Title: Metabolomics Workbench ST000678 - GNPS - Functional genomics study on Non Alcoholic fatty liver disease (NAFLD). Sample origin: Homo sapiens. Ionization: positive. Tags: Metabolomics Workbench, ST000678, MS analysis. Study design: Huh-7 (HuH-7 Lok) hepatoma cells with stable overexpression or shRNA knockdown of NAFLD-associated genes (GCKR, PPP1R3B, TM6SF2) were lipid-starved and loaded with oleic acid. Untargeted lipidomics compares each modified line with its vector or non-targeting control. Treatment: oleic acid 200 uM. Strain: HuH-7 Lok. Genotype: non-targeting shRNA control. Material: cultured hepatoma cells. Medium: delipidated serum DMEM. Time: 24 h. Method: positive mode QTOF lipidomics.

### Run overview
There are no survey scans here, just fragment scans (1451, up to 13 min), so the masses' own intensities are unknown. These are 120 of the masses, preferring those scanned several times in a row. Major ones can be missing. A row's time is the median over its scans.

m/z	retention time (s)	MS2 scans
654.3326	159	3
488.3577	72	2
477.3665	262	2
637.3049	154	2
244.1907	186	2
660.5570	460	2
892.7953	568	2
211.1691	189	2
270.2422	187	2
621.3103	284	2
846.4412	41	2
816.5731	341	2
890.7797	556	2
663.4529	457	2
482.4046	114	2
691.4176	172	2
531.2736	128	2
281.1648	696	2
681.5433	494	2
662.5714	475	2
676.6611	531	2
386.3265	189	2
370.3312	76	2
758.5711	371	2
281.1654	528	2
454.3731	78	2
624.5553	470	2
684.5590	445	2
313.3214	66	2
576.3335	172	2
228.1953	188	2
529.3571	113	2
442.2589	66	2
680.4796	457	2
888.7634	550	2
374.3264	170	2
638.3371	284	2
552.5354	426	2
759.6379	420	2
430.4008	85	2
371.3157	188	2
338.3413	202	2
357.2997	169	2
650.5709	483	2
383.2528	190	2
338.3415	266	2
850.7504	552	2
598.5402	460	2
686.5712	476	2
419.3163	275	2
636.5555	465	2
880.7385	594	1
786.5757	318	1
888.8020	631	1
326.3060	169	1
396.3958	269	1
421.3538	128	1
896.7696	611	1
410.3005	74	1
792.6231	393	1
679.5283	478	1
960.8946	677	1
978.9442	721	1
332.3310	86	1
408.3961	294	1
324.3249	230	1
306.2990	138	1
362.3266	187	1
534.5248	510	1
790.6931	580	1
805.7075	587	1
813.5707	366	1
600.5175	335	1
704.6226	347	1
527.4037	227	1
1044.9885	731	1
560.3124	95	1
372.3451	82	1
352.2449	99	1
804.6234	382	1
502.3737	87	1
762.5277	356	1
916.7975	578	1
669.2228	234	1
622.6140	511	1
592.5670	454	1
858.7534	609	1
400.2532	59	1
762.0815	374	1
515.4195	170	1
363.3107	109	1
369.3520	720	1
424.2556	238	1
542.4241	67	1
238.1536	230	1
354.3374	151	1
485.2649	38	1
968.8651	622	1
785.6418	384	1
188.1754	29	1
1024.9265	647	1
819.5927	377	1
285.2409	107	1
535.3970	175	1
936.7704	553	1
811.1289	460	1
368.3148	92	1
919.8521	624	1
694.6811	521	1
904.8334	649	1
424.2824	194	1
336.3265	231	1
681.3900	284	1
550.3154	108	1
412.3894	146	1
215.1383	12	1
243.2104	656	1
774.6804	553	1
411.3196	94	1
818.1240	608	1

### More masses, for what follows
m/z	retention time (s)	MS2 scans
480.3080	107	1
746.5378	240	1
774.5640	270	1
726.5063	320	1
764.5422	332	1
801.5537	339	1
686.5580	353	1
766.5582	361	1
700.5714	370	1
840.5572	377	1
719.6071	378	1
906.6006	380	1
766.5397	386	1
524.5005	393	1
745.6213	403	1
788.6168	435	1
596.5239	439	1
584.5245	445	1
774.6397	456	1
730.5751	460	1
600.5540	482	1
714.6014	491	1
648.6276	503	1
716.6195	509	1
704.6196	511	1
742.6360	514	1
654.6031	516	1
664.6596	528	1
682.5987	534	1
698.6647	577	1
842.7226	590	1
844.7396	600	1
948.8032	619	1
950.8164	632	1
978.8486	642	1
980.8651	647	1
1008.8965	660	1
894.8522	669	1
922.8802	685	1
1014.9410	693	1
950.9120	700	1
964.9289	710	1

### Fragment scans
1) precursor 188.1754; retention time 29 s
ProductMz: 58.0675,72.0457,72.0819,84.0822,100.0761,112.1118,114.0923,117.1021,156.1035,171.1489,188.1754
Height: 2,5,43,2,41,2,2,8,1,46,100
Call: [M+H]+ of N1-Acetylspermidine (C9H21N3O); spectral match. CC(=O)NCCCNCCCCN. Belongs to Organic acids and derivatives > Carboximidic acids and derivatives.
Annotated peaks:
- 188.1754 C9H22N3O+ precursor
- 171.1489 C9H19N2O+
- 117.1021 C5H13N2O+ from *NCCCNC(C)=O
- 114.0923 C6H12NO+
- 112.1118 C7H14N+
- 100.0761 C5H10NO+ from *CCCNC(C)=O

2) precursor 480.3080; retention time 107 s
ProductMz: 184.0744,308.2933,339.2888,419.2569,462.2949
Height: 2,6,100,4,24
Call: LPE 18:1, C23H46NO7P, [M+H]+; lysophosphatidylethanolamine by its class-specific fragments. Double-bond position and branching are not determined.
Annotated peaks:
- 462.2949 C23H45NO6P+
- 339.2888 C21H39O3+
- 308.2933 C20H38NO+

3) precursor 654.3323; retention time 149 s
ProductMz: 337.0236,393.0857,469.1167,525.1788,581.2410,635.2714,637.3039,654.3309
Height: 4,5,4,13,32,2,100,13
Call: Tentatively CC(C)(C)c1ccc(OP2(=O)OCC3(CO2)COP(=O)(Oc2ccc(C(C)(C)C)cc2C(C)(C)C)OC3)c(C(C)(C)C)c1 (C33H50O8P2, [M+NH4]+).
Possible structures for C33H50O8P2 [M+NH4]+ (probability):
- CC(C)(C)c1ccc(OP2(=O)OCC3(CO2)COP(=O)(Oc2ccc(C(C)(C)C)cc2C(C)(C)C)OC3)c(C(C)(C)C)c1 63%
- something else 37%
Annotated peaks:
- 654.3309 C33H54NO8P2+ precursor
- 637.3039 C33H51O8P2+
- 581.2410 C29H43O8P2+
- 525.1788 C25H35O8P2+
- 393.0857 C15H23O8P2+

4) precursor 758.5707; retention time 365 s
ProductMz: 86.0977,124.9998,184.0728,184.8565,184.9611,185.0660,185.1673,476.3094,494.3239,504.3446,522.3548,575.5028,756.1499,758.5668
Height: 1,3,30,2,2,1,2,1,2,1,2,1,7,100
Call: phosphatidylcholine; PC 34:2; C42H80NO8P; [M+H]+.
Annotated peaks:
- 758.5668 C42H81NO8P+ precursor
- 522.3548 C26H53NO7P+
- 494.3239 C24H49NO7P+
- 184.0728 C5H15NO4P+
- 124.9998 C2H6O4P+

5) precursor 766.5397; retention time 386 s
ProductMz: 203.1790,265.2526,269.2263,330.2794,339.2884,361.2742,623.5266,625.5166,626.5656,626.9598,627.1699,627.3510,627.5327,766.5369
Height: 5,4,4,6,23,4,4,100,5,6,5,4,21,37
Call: Lipid: PE 38:5 (C43H76NO8P, [M+H]+).
Annotated peaks:
- 766.5369 C43H77NO8P+ precursor
- 627.5327 C41H71O4+
- 339.2884 C21H39O3+
- 330.2794 C22H36NO+
- 265.2526 C18H33O+
- 203.1790 C15H23+

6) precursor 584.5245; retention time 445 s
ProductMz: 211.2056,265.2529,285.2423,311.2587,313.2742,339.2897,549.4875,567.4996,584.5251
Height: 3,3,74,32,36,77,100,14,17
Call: Lipid: DG 32:1 (C35H66O5, [M+NH4]+).
Annotated peaks:
- 584.5251 C35H70NO5+ precursor
- 567.4996 C35H67O5+
- 549.4875 C35H65O4+
- 339.2897 C21H39O3+
- 313.2742 C19H37O3+
- 311.2587 C19H35O3+
- 285.2423 C17H33O3+

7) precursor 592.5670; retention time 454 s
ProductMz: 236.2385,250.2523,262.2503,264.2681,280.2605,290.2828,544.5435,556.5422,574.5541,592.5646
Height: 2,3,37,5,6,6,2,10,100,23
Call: Tentatively the lipid Cer 38:2;O2 (C38H73NO3, [M+H]+).
Annotated peaks:
- 592.5646 C38H74NO3+ precursor
- 574.5541 C38H72NO2+
- 556.5422 C38H70NO+
- 290.2828 C20H36N+
- 264.2681 C18H34N+

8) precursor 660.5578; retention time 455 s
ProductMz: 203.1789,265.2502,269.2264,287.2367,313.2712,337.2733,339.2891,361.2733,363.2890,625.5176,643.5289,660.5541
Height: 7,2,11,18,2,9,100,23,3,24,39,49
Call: diacylglycerol; DG 18:1_20:4; C41H70O5; [M+NH4]+.
Annotated peaks:
- 660.5541 C41H74NO5+ precursor
- 643.5289 C41H71O5+
- 625.5176 C41H69O4+
- 361.2733 C23H37O3+
- 339.2891 C21H39O3+
- 337.2733 C21H37O3+
- 287.2367 C20H31O+
- 269.2264 C20H29+
- 203.1789 C15H23+

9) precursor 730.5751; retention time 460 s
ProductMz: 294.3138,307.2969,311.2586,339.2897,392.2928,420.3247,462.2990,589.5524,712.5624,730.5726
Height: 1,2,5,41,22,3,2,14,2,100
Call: Tentatively the lipid PE O-36:2 (C41H80NO7P, [M+H]+).
Annotated peaks:
- 730.5726 C41H81NO7P+ precursor
- 589.5524 C39H73O3+
- 462.2990 C23H45NO6P+
- 420.3247 C22H47NO4P+
- 339.2897 C21H39O3+
- 311.2586 C19H35O3+

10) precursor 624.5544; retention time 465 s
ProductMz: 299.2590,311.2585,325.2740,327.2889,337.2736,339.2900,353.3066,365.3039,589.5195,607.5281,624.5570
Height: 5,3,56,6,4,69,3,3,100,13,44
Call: diacylglycerol; DG 17:1_18:1; C38H70O5; [M+NH4]+.
Annotated peaks:
- 624.5570 C38H74NO5+ precursor
- 607.5281 C38H71O5+
- 589.5195 C38H69O4+
- 339.2900 C21H39O3+
- 327.2889 C20H39O3+
- 325.2740 C20H37O3+
- 299.2590 C18H35O3+

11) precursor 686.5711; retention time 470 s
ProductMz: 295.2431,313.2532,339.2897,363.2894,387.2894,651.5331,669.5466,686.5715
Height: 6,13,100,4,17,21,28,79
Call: diacylglycerol; DG 18:1_22:5; C43H72O5; [M+NH4]+.
Annotated peaks:
- 686.5715 C43H76NO5+ precursor
- 669.5466 C43H73O5+
- 651.5331 C43H71O4+
- 387.2894 C25H39O3+
- 363.2894 C23H39O3+
- 339.2897 C21H39O3+
- 313.2532 C22H33O+
- 295.2431 C22H31+

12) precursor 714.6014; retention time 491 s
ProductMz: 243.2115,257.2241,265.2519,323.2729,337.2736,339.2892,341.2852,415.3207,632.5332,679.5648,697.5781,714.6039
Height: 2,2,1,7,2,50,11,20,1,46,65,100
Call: The fragments point to diacylglycerol: DG 18:1_24:5, C45H76O5, [M+NH4]+. Chain lengths come from the fragments; sn-positions and double-bond positions are open.
Annotated peaks:
- 714.6039 C45H80NO5+ precursor
- 697.5781 C45H77O5+
- 679.5648 C45H75O4+
- 415.3207 C27H43O3+
- 341.2852 C24H37O+
- 339.2892 C21H39O3+
- 323.2729 C24H35+

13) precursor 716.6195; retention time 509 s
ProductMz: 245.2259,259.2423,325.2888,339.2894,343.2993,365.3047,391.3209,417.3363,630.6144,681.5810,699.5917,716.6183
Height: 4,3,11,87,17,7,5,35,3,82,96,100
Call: Fragments are those of a diacylglycerol. Mass fits DG 18:1_24:4, C45H78O5, as [M+NH4]+.
Annotated peaks:
- 716.6183 C45H82NO5+ precursor
- 699.5917 C45H79O5+
- 681.5810 C45H77O4+
- 417.3363 C27H45O3+
- 391.3209 C25H43O3+
- 365.3047 C23H41O3+
- 343.2993 C24H39O+
- 339.2894 C21H39O3+
- 325.2888 C24H37+
- 245.2259 C18H29+

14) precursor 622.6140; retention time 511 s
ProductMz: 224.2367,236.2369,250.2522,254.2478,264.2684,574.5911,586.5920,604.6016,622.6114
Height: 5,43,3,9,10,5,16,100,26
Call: Tentatively the lipid Cer 40:1;O2 (C40H79NO3, [M+H]+).
Annotated peaks:
- 622.6114 C40H80NO3+ precursor
- 604.6016 C40H78NO2+
- 586.5920 C40H76NO+
- 574.5911 C39H76NO+
- 264.2684 C18H34N+
- 254.2478 C16H32NO+
- 236.2369 C16H30N+
- 224.2367 C15H30N+

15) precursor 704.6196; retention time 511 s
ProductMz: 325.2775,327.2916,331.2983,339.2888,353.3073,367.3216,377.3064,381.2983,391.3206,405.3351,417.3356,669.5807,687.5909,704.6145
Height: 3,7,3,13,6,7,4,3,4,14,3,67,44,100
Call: DG 41:4, C44H78O5, [M+NH4]+; diacylglycerol by its class-specific fragments. Sum composition; the individual chains are not resolved.
Annotated peaks:
- 704.6145 C44H82NO5+ precursor
- 687.5909 C44H79O5+
- 669.5807 C44H77O4+
- 417.3356 C27H45O3+
- 405.3351 C26H45O3+
- 391.3206 C25H43O3+
- 377.3064 C24H41O3+
- 367.3216 C23H43O3+
- 339.2888 C21H39O3+
- 331.2983 C23H39O+
- 327.2916 C23H37N+•

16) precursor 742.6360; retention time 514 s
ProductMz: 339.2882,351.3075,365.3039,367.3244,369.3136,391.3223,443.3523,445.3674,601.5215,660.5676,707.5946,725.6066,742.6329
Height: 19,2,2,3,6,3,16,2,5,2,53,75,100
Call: The fragments point to diacylglycerol: DG 18:1_26:5, C47H80O5, [M+NH4]+.
Annotated peaks:
- 742.6329 C47H84NO5+ precursor
- 725.6066 C47H81O5+
- 707.5946 C47H79O4+
- 601.5215 C39H69O4+
- 443.3523 C29H47O3+
- 369.3136 C26H41O+
- 339.2882 C21H39O3+

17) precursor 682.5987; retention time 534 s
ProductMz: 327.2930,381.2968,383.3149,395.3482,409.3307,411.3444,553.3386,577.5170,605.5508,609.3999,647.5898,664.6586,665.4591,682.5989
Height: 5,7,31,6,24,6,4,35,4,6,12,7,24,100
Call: triacylglycerol; TG 38:1; C41H76O6; [M+NH4]+.
Annotated peaks:
- 682.5989 C41H80NO6+ precursor
- 605.5508 C39H73O4+
- 577.5170 C37H69O4+
- 411.3444 C25H47O4+
- 409.3307 C25H45O4+
- 383.3149 C23H43O4+
- 327.2930 C23H37N+•

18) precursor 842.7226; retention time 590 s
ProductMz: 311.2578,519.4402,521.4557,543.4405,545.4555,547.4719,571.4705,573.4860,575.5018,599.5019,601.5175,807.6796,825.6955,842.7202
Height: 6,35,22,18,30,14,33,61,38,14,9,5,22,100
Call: [M+NH4]+ of TG 50:5, C53H92O6 (rule-based lipid annotation).
Annotated peaks:
- 842.7202 C53H96NO6+ precursor
- 825.6955 C53H93O6+
- 807.6796 C53H91O5+
- 601.5175 C39H69O4+
- 599.5019 C39H67O4+
- 575.5018 C37H67O4+
- 573.4860 C37H65O4+
- 571.4705 C37H63O4+
- 547.4719 C35H63O4+
- 545.4555 C35H61O4+
- 543.4405 C35H59O4+
- 521.4557 C33H61O4+
- 519.4402 C33H59O4+
- 311.2578 C19H35O3+

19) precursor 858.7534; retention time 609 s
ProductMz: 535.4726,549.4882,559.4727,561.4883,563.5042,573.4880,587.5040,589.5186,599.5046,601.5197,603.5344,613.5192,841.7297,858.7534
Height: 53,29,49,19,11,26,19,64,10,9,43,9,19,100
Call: Level 3: TG 51:4 | C54H96O6 | [M+NH4]+.
Annotated peaks:
- 858.7534 C54H100NO6+ precursor
- 841.7297 C54H97O6+
- 613.5192 C40H69O4+
- 603.5344 C39H71O4+
- 601.5197 C39H69O4+
- 599.5046 C39H67O4+
- 589.5186 C38H69O4+
- 587.5040 C38H67O4+
- 573.4880 C37H65O4+
- 563.5042 C36H67O4+
- 561.4883 C36H65O4+
- 559.4727 C36H63O4+
- 549.4882 C35H65O4+
- 535.4726 C34H63O4+

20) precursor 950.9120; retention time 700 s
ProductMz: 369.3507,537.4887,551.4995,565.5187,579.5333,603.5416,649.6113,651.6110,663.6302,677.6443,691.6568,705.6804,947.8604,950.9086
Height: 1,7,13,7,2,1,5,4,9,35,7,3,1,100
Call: Lipid: TG 57:0 (C60H116O6, [M+NH4]+). Sum composition; the individual chains are not resolved.
Annotated peaks:
- 950.9086 C60H120NO6+ precursor
- 691.6568 C45H87O4+
- 677.6443 C44H85O4+
- 663.6302 C43H83O4+
- 649.6113 C42H81O4+
- 579.5333 C37H71O4+
- 565.5187 C36H69O4+
- 551.4995 C35H67O4+
- 537.4887 C34H65O4+

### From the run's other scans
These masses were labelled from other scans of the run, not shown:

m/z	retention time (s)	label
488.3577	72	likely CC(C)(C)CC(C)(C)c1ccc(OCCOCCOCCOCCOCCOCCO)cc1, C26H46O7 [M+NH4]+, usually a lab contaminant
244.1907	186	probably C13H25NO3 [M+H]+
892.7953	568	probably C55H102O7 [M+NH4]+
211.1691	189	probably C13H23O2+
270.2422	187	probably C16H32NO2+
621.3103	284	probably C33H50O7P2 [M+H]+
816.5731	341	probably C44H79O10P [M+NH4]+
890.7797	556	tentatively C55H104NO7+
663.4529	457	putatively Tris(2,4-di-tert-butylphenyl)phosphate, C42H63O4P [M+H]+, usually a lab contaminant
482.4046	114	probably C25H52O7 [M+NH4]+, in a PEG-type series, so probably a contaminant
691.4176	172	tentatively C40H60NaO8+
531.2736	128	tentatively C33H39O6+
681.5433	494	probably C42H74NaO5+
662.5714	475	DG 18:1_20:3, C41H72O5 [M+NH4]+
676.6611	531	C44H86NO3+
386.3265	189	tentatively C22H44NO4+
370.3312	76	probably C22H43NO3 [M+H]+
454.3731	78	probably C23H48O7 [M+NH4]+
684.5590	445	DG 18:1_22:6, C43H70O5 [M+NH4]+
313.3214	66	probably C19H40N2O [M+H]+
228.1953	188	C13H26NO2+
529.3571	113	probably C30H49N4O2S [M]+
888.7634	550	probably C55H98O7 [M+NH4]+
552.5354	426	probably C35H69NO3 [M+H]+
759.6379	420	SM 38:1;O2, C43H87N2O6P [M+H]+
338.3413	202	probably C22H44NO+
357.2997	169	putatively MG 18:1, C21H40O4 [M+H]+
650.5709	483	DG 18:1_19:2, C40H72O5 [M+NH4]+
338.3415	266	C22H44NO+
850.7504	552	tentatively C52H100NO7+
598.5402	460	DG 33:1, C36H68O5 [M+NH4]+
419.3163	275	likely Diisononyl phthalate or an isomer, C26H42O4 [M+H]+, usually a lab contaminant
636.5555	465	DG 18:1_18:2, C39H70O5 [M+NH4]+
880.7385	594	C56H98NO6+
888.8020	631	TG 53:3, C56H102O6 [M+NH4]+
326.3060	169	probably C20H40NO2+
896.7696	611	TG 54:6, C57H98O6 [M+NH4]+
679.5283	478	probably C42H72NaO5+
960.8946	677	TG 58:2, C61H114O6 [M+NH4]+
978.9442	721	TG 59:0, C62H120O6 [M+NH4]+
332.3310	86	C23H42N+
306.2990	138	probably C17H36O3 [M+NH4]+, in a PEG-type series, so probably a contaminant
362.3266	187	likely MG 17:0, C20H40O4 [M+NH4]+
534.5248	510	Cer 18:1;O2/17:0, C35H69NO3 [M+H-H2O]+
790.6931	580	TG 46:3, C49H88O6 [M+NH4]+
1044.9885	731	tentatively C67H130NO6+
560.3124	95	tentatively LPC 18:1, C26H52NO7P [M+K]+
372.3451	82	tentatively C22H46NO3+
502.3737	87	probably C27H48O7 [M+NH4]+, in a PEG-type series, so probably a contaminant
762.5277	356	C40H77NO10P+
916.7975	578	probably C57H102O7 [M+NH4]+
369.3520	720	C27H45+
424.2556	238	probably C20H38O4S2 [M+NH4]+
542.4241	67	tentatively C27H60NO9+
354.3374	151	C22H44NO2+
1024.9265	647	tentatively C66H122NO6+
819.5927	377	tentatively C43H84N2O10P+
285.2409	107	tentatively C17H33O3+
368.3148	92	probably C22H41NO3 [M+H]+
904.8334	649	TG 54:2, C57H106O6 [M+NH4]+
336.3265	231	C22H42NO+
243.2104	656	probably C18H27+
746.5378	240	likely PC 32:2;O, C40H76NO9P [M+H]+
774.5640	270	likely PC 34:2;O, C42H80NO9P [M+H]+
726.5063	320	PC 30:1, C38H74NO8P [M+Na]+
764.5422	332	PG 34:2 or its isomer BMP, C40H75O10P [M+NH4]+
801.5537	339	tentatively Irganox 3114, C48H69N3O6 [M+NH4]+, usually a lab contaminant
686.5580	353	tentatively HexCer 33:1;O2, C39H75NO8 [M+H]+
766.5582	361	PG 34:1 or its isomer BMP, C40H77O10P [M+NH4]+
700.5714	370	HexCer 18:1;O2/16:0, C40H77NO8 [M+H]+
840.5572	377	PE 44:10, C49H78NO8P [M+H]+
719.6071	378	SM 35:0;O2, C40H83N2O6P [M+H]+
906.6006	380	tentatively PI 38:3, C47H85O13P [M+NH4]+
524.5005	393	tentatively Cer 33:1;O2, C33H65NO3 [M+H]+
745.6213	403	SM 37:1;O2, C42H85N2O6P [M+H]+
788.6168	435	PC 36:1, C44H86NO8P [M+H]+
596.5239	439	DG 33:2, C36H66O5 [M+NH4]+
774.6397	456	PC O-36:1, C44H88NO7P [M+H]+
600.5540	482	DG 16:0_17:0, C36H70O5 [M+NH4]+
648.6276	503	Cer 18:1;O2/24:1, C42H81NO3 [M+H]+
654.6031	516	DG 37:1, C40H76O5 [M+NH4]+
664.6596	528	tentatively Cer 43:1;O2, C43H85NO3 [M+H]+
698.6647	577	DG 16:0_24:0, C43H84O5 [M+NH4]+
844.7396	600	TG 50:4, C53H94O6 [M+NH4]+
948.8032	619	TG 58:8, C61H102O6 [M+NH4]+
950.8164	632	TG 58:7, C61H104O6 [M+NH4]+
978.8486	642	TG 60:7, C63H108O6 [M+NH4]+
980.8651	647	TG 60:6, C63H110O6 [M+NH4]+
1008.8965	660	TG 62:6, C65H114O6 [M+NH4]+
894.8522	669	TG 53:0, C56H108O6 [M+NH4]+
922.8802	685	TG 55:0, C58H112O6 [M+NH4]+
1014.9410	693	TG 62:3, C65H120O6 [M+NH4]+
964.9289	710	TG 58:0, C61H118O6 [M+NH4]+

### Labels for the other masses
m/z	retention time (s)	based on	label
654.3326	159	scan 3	tentatively CC(C)(C)c1ccc(OP2(=O)OCC3(CO2)COP(=O)(Oc2ccc(C(C)(C)C)cc2C(C)(C)C)OC3)c(C(C)(C)C)c1, C33H50O8P2 [M+NH4]+, usually a lab contaminant
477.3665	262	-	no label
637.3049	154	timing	probably [M+H]+ of the molecule that gives 654.3326 (C33H50O8P2), usually a lab contaminant
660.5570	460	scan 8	DG 18:1_20:4, C41H70O5 [M+NH4]+
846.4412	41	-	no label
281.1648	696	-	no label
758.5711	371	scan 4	PC 34:2, C42H80NO8P [M+H]+
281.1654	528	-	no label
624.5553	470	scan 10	DG 17:1_18:1, C38H70O5 [M+NH4]+
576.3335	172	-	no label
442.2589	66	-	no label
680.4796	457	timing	probably [M+NH4]+ of the molecule that gives 663.4529 (putatively Tris(2,4-di-tert-butylphenyl)phosphate), usually a lab contaminant
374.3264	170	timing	probably [M+NH4]+ of the molecule that gives 357.2997 (putatively MG 18:1)
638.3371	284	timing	probably [M+NH4]+ of the molecule that gives 621.3103 (C33H50O7P2)
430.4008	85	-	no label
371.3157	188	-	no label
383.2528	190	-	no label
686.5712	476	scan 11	DG 18:1_22:5, C43H72O5 [M+NH4]+
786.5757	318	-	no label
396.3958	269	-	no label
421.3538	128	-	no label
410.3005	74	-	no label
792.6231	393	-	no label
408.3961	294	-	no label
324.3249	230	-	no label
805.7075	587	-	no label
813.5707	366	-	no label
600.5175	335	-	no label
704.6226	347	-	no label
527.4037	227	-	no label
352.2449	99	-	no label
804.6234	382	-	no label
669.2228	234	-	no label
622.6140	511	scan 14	tentatively Cer 40:1;O2, C40H79NO3 [M+H]+
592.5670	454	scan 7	tentatively Cer 38:2;O2, C38H73NO3 [M+H]+
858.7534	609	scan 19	TG 51:4, C54H96O6 [M+NH4]+
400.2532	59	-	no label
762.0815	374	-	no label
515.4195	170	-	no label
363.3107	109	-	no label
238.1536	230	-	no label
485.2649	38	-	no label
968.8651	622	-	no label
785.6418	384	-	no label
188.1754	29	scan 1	putatively N1-Acetylspermidine, C9H21N3O [M+H]+
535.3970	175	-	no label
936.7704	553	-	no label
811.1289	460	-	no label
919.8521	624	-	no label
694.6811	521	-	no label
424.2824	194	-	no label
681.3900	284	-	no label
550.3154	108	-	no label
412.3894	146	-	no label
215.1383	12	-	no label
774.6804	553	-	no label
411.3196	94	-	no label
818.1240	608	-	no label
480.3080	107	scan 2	LPE 18:1, C23H46NO7P [M+H]+
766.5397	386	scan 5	PE 38:5, C43H76NO8P [M+H]+
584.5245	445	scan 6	DG 32:1, C35H66O5 [M+NH4]+
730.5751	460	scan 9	tentatively PE O-36:2, C41H80NO7P [M+H]+
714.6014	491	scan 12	DG 18:1_24:5, C45H76O5 [M+NH4]+
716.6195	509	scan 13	DG 18:1_24:4, C45H78O5 [M+NH4]+
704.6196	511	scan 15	DG 41:4, C44H78O5 [M+NH4]+
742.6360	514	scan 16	DG 18:1_26:5, C47H80O5 [M+NH4]+
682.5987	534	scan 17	TG 38:1, C41H76O6 [M+NH4]+
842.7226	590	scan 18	TG 50:5, C53H92O6 [M+NH4]+
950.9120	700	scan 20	TG 57:0, C60H116O6 [M+NH4]+

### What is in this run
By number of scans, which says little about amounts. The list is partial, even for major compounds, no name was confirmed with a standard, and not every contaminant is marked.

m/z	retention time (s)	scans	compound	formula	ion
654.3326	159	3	tentatively CC(C)(C)c1ccc(OP2(=O)OCC3(CO2)COP(=O)(Oc2ccc(C(C)(C)C)cc2C(C)(C)C)OC3)c(C(C)(C)C)c1, usually a lab contaminant	C33H50O8P2	[M+NH4]+
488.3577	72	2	likely CC(C)(C)CC(C)(C)c1ccc(OCCOCCOCCOCCOCCOCCO)cc1, usually a lab contaminant	C26H46O7	[M+NH4]+
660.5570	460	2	DG 18:1_20:4	C41H70O5	[M+NH4]+
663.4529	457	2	putatively Tris(2,4-di-tert-butylphenyl)phosphate, usually a lab contaminant	C42H63O4P	[M+H]+
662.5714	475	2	DG 18:1_20:3	C41H72O5	[M+NH4]+
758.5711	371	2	PC 34:2	C42H80NO8P	[M+H]+
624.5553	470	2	DG 17:1_18:1	C38H70O5	[M+NH4]+
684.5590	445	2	DG 18:1_22:6	C43H70O5	[M+NH4]+
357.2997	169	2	putatively MG 18:1	C21H40O4	[M+H]+
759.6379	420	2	SM 38:1;O2	C43H87N2O6P	[M+H]+
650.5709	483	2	DG 18:1_19:2	C40H72O5	[M+NH4]+
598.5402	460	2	DG 33:1	C36H68O5	[M+NH4]+
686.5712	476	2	DG 18:1_22:5	C43H72O5	[M+NH4]+
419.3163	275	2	likely Diisononyl phthalate or an isomer, usually a lab contaminant	C26H42O4	[M+H]+
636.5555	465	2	DG 18:1_18:2	C39H70O5	[M+NH4]+
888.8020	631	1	TG 53:3	C56H102O6	[M+NH4]+
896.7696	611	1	TG 54:6	C57H98O6	[M+NH4]+
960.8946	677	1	TG 58:2	C61H114O6	[M+NH4]+
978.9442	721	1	TG 59:0	C62H120O6	[M+NH4]+
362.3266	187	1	likely MG 17:0	C20H40O4	[M+NH4]+
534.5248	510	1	Cer 18:1;O2/17:0	C35H69NO3	[M+H-H2O]+
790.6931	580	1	TG 46:3	C49H88O6	[M+NH4]+
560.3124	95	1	tentatively LPC 18:1	C26H52NO7P	[M+K]+
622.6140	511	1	tentatively Cer 40:1;O2	C40H79NO3	[M+H]+
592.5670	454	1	tentatively Cer 38:2;O2	C38H73NO3	[M+H]+
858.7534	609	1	TG 51:4	C54H96O6	[M+NH4]+
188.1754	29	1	putatively N1-Acetylspermidine	C9H21N3O	[M+H]+
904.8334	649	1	TG 54:2	C57H106O6	[M+NH4]+
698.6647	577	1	DG 16:0_24:0	C43H84O5	[M+NH4]+
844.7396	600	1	TG 50:4	C53H94O6	[M+NH4]+
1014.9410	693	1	TG 62:3	C65H120O6	[M+NH4]+
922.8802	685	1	TG 55:0	C58H112O6	[M+NH4]+
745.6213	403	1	SM 37:1;O2	C42H85N2O6P	[M+H]+
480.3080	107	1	LPE 18:1	C23H46NO7P	[M+H]+
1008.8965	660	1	TG 62:6	C65H114O6	[M+NH4]+
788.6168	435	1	PC 36:1	C44H86NO8P	[M+H]+
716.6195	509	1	DG 18:1_24:4	C45H78O5	[M+NH4]+
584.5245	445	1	DG 32:1	C35H66O5	[M+NH4]+
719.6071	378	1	SM 35:0;O2	C40H83N2O6P	[M+H]+
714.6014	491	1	DG 18:1_24:5	C45H76O5	[M+NH4]+
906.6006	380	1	tentatively PI 38:3	C47H85O13P	[M+NH4]+
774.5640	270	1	likely PC 34:2;O	C42H80NO9P	[M+H]+
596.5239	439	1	DG 33:2	C36H66O5	[M+NH4]+
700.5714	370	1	HexCer 18:1;O2/16:0	C40H77NO8	[M+H]+
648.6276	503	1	Cer 18:1;O2/24:1	C42H81NO3	[M+H]+
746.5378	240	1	likely PC 32:2;O	C40H76NO9P	[M+H]+
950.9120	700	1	TG 57:0	C60H116O6	[M+NH4]+
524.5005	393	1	tentatively Cer 33:1;O2	C33H65NO3	[M+H]+
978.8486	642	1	TG 60:7	C63H108O6	[M+NH4]+
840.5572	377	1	PE 44:10	C49H78NO8P	[M+H]+
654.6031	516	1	DG 37:1	C40H76O5	[M+NH4]+
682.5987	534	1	TG 38:1	C41H76O6	[M+NH4]+
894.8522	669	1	TG 53:0	C56H108O6	[M+NH4]+
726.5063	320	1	PC 30:1	C38H74NO8P	[M+Na]+
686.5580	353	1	tentatively HexCer 33:1;O2	C39H75NO8	[M+H]+
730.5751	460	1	tentatively PE O-36:2	C41H80NO7P	[M+H]+
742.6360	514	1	DG 18:1_26:5	C47H80O5	[M+NH4]+
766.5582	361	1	PG 34:1 or its isomer BMP	C40H77O10P	[M+NH4]+
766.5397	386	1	PE 38:5	C43H76NO8P	[M+H]+
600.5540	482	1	DG 16:0_17:0	C36H70O5	[M+NH4]+
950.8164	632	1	TG 58:7	C61H104O6	[M+NH4]+
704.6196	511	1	DG 41:4	C44H78O5	[M+NH4]+
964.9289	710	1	TG 58:0	C61H118O6	[M+NH4]+
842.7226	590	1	TG 50:5	C53H92O6	[M+NH4]+
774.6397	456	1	PC O-36:1	C44H88NO7P	[M+H]+
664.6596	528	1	tentatively Cer 43:1;O2	C43H85NO3	[M+H]+
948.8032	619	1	TG 58:8	C61H102O6	[M+NH4]+
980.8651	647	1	TG 60:6	C63H110O6	[M+NH4]+
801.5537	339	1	tentatively Irganox 3114, usually a lab contaminant	C48H69N3O6	[M+NH4]+
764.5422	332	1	PG 34:2 or its isomer BMP	C40H75O10P	[M+NH4]+